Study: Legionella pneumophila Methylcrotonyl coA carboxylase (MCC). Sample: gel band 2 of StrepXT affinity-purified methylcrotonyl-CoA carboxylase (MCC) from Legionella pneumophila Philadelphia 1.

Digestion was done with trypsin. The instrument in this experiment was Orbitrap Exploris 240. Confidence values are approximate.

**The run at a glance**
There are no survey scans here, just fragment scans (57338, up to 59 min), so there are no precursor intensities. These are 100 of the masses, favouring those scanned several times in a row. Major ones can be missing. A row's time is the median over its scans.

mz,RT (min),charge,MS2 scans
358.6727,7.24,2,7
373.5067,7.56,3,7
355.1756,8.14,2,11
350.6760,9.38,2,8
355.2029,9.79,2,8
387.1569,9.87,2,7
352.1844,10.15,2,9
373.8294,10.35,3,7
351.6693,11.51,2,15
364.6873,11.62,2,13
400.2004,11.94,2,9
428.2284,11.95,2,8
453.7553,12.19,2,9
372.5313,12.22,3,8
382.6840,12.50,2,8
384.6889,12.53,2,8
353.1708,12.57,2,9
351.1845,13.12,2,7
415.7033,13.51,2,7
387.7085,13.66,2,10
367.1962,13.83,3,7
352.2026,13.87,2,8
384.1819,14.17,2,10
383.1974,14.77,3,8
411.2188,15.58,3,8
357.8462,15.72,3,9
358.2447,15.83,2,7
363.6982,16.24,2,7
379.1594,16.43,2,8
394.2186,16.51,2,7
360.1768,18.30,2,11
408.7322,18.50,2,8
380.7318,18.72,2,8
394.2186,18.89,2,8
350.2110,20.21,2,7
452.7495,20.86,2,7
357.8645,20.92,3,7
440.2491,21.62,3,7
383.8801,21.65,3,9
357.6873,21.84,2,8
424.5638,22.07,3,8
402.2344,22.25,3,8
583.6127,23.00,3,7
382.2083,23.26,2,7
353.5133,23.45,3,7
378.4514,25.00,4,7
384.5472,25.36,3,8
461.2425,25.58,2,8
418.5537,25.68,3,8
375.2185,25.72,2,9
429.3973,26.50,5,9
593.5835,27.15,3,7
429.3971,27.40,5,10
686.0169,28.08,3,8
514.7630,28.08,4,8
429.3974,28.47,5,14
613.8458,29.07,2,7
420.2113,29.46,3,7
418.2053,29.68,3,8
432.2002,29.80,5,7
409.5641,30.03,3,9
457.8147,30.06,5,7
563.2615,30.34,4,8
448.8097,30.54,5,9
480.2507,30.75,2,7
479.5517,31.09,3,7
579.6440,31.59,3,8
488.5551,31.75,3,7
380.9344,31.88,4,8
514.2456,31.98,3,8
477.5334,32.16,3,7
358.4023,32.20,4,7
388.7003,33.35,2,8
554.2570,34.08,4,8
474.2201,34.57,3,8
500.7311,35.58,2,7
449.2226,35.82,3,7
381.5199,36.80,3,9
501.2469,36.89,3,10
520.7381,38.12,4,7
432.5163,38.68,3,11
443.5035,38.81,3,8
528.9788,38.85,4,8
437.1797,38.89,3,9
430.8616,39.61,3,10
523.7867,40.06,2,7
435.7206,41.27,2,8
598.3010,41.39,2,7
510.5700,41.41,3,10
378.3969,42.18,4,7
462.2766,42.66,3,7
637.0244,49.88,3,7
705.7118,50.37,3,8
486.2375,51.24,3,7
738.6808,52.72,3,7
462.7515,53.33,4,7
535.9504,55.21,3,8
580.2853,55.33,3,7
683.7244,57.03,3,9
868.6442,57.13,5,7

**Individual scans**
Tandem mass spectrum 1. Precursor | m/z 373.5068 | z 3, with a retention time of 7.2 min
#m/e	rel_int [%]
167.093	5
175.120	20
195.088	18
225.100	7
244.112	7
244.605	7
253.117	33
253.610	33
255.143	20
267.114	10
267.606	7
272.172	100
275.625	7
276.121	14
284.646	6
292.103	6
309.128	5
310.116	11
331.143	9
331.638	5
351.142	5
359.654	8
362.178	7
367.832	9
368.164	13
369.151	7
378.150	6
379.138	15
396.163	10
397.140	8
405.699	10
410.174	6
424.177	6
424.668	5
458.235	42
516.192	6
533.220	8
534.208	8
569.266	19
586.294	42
Ion assignments: a2 167.09, y1 175.12, b2 195.09, internal SH 225.10, y2-NH3 255.14, b5²⁺ 267.11, y2 272.17, y5-H2O²⁺ 284.65, b3-NH3 292.10, b3 309.13, b6²⁺ 331.14, b7-NH3²⁺ 351.14, b7²⁺ 359.65, y6²⁺ 362.18, p-NH3³⁺ 367.83, p-NH3³⁺ M+1 368.16, b4-H2O 378.15, b4-NH3 379.14, b4 396.16, y7²⁺ 405.70, b8²⁺ 424.18, y4 458.24, b5-NH3 516.19, b5 533.22, y5-NH3 569.27, y5 586.29
Best candidate: HGNSHQGEPR
Match confidence: 99%

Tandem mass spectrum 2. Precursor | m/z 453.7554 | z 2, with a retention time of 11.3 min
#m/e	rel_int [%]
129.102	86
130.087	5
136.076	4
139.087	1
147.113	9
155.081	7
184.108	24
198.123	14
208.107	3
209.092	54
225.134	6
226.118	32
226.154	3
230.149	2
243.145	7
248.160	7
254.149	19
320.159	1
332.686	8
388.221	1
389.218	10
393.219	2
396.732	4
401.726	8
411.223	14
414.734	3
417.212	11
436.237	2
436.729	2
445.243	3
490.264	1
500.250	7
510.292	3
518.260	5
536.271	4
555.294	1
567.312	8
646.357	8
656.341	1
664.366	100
Ion assignments: y1-H2O 129.10, y1-NH3 130.09, Imm-Y 136.08, y1 147.11, internal PG 155.08, b2-H2O 225.13, b2-NH3 226.12, internal KP 226.15, y2-H2O 230.15, b2 243.15, y2 248.16, internal PGV 254.15, internal GVY 320.16, y6²⁺ 332.69, y7-NH3²⁺ 388.22, y7²⁺ 396.73, y3 411.22, internal PGVY 417.21, p-NH3²⁺ 445.24, y4 510.29, internal PGVYT 518.26, y5 567.31, y6-H2O 646.36, y6 664.37
Best candidate: NKPGVYTK
Match confidence: 99%

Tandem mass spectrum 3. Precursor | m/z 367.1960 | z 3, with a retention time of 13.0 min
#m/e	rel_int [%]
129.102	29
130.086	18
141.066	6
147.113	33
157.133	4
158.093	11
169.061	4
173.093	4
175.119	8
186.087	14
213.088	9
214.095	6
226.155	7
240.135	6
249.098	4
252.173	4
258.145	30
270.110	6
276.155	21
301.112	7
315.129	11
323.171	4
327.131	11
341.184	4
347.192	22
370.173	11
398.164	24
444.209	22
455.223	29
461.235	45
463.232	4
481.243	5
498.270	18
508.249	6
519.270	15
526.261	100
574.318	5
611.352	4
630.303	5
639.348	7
Ion assignments: y1-H2O 129.10, y1-NH3 130.09, y1 147.11, internal NA-CO 158.09, internal NA 186.09, internal PN(deam) 213.09, b2 226.16, y2-H2O 258.15, internal PN(deam)G 270.11, y2 276.16, internal N(deam)GGA 301.11, internal NAE 315.13, b3-H2O 323.17, internal PN(deam)GG 327.13, b3 341.18, y3 347.19, internal PN(deam)GGA 398.16, y4-NH3 444.21, b5 455.22, y4 461.24, a6 498.27, b6-H2O 508.25, b6 526.26, y5 574.32, a7 611.35, b7 639.35
Best candidate: KPN(deam)GGAINAEK
Match confidence: 98%

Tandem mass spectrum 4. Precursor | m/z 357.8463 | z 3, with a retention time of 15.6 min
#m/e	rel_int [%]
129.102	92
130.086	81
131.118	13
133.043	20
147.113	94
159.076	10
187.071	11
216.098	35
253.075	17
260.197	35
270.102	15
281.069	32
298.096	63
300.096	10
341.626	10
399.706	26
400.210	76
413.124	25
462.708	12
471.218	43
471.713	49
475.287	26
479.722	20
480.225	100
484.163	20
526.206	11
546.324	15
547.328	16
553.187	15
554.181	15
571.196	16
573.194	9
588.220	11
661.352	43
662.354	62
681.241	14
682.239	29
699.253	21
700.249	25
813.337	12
Ion assignments: y1-H2O 129.10, y1-NH3 130.09, Imm-C(cam) 133.04, y1 147.11, y2 260.20, y7²⁺ 399.71, internal C(cam)HD 413.12, y4 475.29, y8²⁺ 479.72, internal C(cam)HDA 484.16, b4 526.21, y5 546.32, y6 661.35
Best candidate: LC(cam)HDASQIK
Match confidence: 99%

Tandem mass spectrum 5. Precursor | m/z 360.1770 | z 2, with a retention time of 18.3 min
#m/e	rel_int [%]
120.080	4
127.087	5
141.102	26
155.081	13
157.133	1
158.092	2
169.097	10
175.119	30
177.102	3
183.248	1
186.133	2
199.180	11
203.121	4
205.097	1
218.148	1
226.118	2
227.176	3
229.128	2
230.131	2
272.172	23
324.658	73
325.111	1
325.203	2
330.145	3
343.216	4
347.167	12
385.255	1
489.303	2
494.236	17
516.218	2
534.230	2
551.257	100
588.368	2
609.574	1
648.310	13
Ion assignments: Imm-F 120.08, internal PG-CO 127.09, a2 141.10, internal PG 155.08, y1-NH3 158.09, b2 169.10, y1 175.12, internal GF-CO 177.10, internal GF 205.10, b3 226.12, y6²⁺ 324.66, y3-NH3 330.15, y3 347.17, y4 494.24, y5-NH3 534.23, y5 551.26, y6 648.31
Best candidate: APGFGDR
Match confidence: 99%

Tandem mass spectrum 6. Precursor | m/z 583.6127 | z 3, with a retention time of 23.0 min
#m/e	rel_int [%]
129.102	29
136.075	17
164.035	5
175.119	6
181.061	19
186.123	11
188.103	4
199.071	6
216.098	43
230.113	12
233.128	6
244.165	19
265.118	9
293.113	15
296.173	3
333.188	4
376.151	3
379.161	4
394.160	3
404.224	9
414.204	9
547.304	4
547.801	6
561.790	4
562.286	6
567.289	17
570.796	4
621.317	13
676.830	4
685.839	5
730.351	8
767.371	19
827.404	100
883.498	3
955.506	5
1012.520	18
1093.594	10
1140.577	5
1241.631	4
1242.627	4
Ion assignments: Imm-Y 136.08, y1 175.12, internal GK 186.12, a2 188.10, b2-NH3 199.07, b2 216.10, internal TQ 230.11, internal YE-CO 265.12, internal YE 293.11, y3 333.19, internal YET-H2O 376.15, b3 379.16, internal YET 394.16, y4 404.22, y7²⁺ 414.20, y10-H2O²⁺ 561.79, y5 567.29, y10²⁺ 570.80, y11²⁺ 621.32, y12-H2O²⁺ 676.83, y12²⁺ 685.84, y6 730.35, y13²⁺ 767.37, y7 827.40, y8 955.51, y9 1012.52, y10 1140.58, y11 1241.63, y11 M+1 1242.63
Best candidate: SQYETQGKPYYASAR
Match confidence: 75%

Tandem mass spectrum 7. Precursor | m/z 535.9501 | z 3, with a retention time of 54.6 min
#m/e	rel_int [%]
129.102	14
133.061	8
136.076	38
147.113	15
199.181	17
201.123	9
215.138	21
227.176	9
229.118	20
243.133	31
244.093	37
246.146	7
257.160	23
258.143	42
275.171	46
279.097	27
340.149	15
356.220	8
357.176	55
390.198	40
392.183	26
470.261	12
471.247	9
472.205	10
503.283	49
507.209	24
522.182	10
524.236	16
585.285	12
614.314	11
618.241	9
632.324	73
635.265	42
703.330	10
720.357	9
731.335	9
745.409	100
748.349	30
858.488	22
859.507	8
Ion assignments: y1-H2O 129.10, Imm-Y 136.08, y1 147.11, internal LI-CO 199.18, internal DI-CO 201.12, internal IE-CO 215.14, internal LI 227.18, internal DI 229.12, internal IE 243.13, internal DQ 244.09, y2-H2O 257.16, y2-NH3 258.14, y2 275.17, b2 279.10, internal IIE 356.22, internal IDQ 357.18, y3 390.20, b3 392.18, internal IDQL 470.26, internal IEID 471.25, internal DIDQ 472.21, y4 503.28, b4 507.21, y5-H2O 614.31, b5-NH3 618.24, y5 632.32, b5 635.27, a6 720.36, y6 745.41, b6 748.35, y7 858.49
Best candidate: YDIDQLIIEIDQK
Match confidence: 50%
Next best: YDLDQLIIEIDQK - 50%

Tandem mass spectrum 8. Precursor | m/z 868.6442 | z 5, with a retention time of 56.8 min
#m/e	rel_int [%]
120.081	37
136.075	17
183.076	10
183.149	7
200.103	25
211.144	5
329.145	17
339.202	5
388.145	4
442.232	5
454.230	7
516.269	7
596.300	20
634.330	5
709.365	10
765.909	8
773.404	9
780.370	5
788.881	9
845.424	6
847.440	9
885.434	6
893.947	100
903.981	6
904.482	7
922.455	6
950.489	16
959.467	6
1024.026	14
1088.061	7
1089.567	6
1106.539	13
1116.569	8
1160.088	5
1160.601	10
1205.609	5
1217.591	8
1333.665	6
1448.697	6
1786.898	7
Ion assignments: Imm-F 120.08, Imm-Y 136.08, b2-NH3 183.08, internal LP-CO 183.15, b2 200.10, internal LP 211.14, b3 329.15, internal PLQ 339.20, b4 442.23, internal PLQD 454.23, y4 516.27, y15³⁺ 596.30, b12²⁺ 709.37, b13²⁺ 765.91, y6 773.40, y13-NH3²⁺ 780.37, y13²⁺ 788.88, y14²⁺ 845.42, b14²⁺ 847.44, y15-NH3²⁺ 885.43, y15²⁺ 893.95, b15²⁺ 903.98, b15²⁺ M+1 904.48, y16²⁺ 950.49, y8 959.47, y17²⁺ 1024.03, y19²⁺ 1088.06, y9 1106.54, y20²⁺ 1116.57, y21²⁺ 1160.09, y10 1205.61, y22²⁺ 1217.59, y11 1333.67, y12 1448.70, y15 1786.90
Best candidate: AQEIALINH(cam)LPC(cam)IYLVDSGGAFLPLQDQVFADKEHFGR
Match confidence: 65%

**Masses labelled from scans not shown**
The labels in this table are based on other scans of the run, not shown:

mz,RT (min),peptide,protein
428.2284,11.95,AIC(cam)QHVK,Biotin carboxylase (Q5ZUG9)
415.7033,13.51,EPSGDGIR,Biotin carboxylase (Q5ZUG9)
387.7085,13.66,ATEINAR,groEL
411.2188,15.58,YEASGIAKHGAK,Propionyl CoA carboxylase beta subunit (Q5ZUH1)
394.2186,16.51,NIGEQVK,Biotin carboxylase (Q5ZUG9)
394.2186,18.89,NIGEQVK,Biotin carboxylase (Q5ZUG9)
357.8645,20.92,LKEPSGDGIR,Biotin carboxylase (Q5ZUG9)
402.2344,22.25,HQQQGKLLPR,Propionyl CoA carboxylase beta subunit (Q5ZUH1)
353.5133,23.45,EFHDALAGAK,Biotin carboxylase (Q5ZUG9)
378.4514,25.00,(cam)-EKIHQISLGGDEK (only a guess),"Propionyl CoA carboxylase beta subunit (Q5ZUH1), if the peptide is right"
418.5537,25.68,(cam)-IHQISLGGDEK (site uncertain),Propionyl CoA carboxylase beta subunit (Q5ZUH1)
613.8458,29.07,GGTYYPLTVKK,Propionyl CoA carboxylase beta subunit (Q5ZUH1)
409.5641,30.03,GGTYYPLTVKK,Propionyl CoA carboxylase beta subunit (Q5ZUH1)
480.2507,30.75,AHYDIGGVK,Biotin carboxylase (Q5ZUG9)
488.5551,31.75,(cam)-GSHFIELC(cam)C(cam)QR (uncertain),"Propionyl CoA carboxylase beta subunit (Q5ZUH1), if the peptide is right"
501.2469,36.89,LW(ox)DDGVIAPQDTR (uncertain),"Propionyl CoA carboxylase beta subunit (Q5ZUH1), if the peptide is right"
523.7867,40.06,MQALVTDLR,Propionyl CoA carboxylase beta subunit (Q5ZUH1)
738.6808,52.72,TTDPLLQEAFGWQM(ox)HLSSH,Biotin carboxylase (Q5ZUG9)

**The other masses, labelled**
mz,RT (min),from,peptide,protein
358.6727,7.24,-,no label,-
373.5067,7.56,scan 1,HGNSHQGEPR,"KRT10 of Homo sapiens (or a close relative), a contaminant"
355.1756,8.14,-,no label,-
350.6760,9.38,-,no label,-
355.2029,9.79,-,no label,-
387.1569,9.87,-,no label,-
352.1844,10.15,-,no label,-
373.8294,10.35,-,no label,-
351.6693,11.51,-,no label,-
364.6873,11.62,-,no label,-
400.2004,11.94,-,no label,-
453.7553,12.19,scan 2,NKPGVYTK,"Trypsin (P00761) of Sus scrofa, a contaminant"
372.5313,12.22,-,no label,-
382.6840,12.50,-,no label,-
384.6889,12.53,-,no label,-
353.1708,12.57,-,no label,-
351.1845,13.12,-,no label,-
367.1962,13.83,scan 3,KPN(deam)GGAINAEK,lpdA
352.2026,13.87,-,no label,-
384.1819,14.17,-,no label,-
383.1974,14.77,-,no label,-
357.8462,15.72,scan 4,LC(cam)HDASQIK,Biotin carboxylase (Q5ZS55)
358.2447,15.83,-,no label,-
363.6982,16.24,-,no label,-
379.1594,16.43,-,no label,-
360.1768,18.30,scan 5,APGFGDR,groEL
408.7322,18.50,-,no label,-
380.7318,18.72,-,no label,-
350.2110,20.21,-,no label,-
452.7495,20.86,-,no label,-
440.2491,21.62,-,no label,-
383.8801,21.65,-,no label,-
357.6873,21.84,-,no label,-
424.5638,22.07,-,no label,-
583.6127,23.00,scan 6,SQYETQGKPYYASAR (uncertain),-
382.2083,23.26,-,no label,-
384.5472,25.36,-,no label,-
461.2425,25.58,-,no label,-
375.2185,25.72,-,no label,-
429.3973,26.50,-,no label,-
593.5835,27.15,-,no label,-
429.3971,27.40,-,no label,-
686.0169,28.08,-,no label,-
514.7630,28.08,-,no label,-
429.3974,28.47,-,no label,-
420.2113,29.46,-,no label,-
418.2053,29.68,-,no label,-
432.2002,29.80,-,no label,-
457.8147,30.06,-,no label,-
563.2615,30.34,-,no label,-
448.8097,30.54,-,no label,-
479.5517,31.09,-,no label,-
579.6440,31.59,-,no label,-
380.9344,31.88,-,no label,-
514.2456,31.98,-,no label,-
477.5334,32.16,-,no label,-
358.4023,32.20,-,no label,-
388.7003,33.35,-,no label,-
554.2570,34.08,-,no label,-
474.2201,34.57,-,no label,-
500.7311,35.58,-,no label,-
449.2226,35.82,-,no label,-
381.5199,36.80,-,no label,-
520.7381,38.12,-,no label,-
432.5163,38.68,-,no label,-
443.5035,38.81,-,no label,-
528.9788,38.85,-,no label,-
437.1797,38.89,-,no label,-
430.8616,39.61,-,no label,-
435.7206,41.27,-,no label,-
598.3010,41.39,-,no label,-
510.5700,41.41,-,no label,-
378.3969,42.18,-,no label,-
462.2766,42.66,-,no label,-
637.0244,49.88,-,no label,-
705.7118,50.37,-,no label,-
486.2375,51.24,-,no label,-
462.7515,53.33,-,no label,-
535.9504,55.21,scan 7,YDIDQLIIEIDQK (I or L uncertain),Biotin carboxylase (Q5ZUG9)
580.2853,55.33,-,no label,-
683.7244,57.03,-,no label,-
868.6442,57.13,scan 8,AQEIALINH(cam)LPC(cam)IYLVDSGGAFLPLQDQVFADKEHFGR (uncertain),"Propionyl CoA carboxylase beta subunit (Q5ZUH1), if the peptide is right"

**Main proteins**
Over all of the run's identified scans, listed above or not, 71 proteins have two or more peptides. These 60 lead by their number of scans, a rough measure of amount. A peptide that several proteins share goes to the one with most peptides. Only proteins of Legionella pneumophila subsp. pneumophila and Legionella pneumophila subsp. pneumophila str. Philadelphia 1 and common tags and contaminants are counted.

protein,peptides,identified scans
"Propionyl CoA carboxylase beta subunit (lpg1827, Q5ZUH1)",318,2782
"Biotin carboxylase (lpg1829, Q5ZUG9)",133,761
"Biotin carboxylase (lpg2664, Q5ZS55)",55,230
"Chaperonin GroEL (groEL, Q5ZXP3)",55,187
"Oxaloacetate decarboxylase alpha subunit (lpg0466, Q5ZYA6)",51,165
"Trypsin (P00761, Sus scrofa), a common contaminant",38,105
"Keratin, type II cytoskeletal 1 (KRT1, P04264, Homo sapiens), a common contaminant",39,84
"Dihydrolipoyl dehydrogenase (lpdA, Q5ZVD8)",27,73
"Keratin, type I cytoskeletal 10 (KRT10, P13645, Homo sapiens), a common contaminant",32,55
"Keratin, type II cytoskeletal 2 epidermal (KRT2, P35908, Homo sapiens), a common contaminant",31,46
"Keratin, type I cytoskeletal 9 (KRT9, P35527, Homo sapiens), a common contaminant",23,44
"Acetyltransferase component of pyruvate dehydrogenase complex (aceF, Q5ZVD7)",22,33
"Elongation factor Tu (tuf1, Q5ZYP5)",12,32
"ATP synthase subunit alpha 2 (atpA2, Q5ZR99)",16,23
"DotB (dotB, Q5ZS43)",13,20
"Hornerin (HRNR, Q86YZ3, Homo sapiens), a common contaminant",13,19
"Keratin, type II cytoskeletal 5 (KRT5, P13647, Homo sapiens), a common contaminant",13,14
"ATP synthase subunit beta (atpD, Q5ZRA1)",7,13
"Glycerol-3-phosphate dehydrogenase (glpD, Q5ZVM7)",10,11
"Probable membrane protein YdgA-like (lpg0541, Q5ZY32)",10,11
"Major outer membrane protein (lpg2961, Q5ZRC1)",7,11
"Long-chain-fatty-acid--CoA ligase (fadD-1, Q5ZV86)",9,10
"Glutamine synthetase (glnA, Q5ZVS6)",6,10
"Cell shape-determining protein MreB (mreB, Q5ZXC1)",8,9
"Keratin, type I cytoskeletal 14 (KRT14, P02533, Homo sapiens), a common contaminant",7,9
"Succinate--CoA ligase [ADP-forming] subunit alpha (sucD, Q5ZY38)",3,9
"Biotin carboxylase (accC, Q5ZYB0)",7,7
"Transcription termination factor Rho (rho, Q5ZRE8)",5,7
"Cell division protein FtsZ (ftsZ, Q5ZSB0)",6,6
"Albumin (ALB, P02768, Homo sapiens), a common contaminant",5,6
"DNA-directed RNA polymerase subunit alpha (rpoA, Q5ZYL8)",3,6
"Chaperone protein DnaK (dnaK, Q5ZTY3)",5,5
"Serine hydroxymethyltransferase (glyA, Q5ZXK6)",4,5
"Serine protein kinase (prkA, Q5ZRS0)",3,5
"Electron transfer flavoprotein-ubiquinone oxidoreductase (lpg1276, Q5ZW12)",4,4
"Thiolase (lpg1597, Q5ZV43)",4,4
"Isocitrate dehydrogenase [NADP] (icd, Q5ZXB6)",4,4
"Dermcidin (DCD, P81605, Homo sapiens), a common contaminant",3,4
"Inosine-5'-monophosphate dehydrogenase (guaB, Q5ZUR9)",3,4
"ATP-dependent protease ATPase subunit HslU (hslU, A0A2S6F4F3)",3,4
"ATP-dependent Clp protease ATP-binding subunit ClpX (clpX, Q5ZUE0)",3,3
"Succinate--CoA ligase [ADP-forming] subunit beta (sucC, Q5X7K6)",3,3
"Desmoglein-1 (DSG1, Q02413, Homo sapiens), a common contaminant",3,3
"Filaggrin-2 (FLG2, Q5D862, Homo sapiens), a common contaminant",3,3
"enoyl-CoA hydratase (yfcX, Q5ZV44)",3,3
"PhoH protein (Phosphate starvation inducible protein) (lpg2842, Q5ZRN8)",3,3
"Type IV secretion protein Dot (lpg0081, Q5ZZD0)",3,3
"Alpha-S1-casein (CSN1S1, P02662, Bos taurus), a common contaminant",2,3
"IcmB (DotO) (icmB, Q5ZYB6)",2,3
"Macrodomain effector MavL domain-containing protein (lpg2526, Q5ZSJ1)",2,3
"Dihydrolipoyllysine-residue succinyltransferase component of 2-oxoglutarate dehydrogenase complex (sucB, Q5ZY40)",2,3
"Group 1 truncated hemoglobin (lpg2535, Q5ZSI2)",2,3
"DNA-directed RNA polymerase subunit beta' (rpoC, Q5ZYP9)",2,2
"Adenylosuccinate synthetase (purA, Q5ZY86)",2,2
"Argininosuccinate synthase (argG, Q5ZY78)",2,2
"Aconitate hydratase A (acn, P37032)",2,2
"Large ribosomal subunit protein bL20 (rplT, Q5ZS07)",2,2
"Nucleoside diphosphate kinase (ndk, Q5ZV92)",2,2
"Large ribosomal subunit protein uL1 (rplA, Q5ZYQ3)",2,2
"Lon protease (lon, Q5ZUE1)",2,2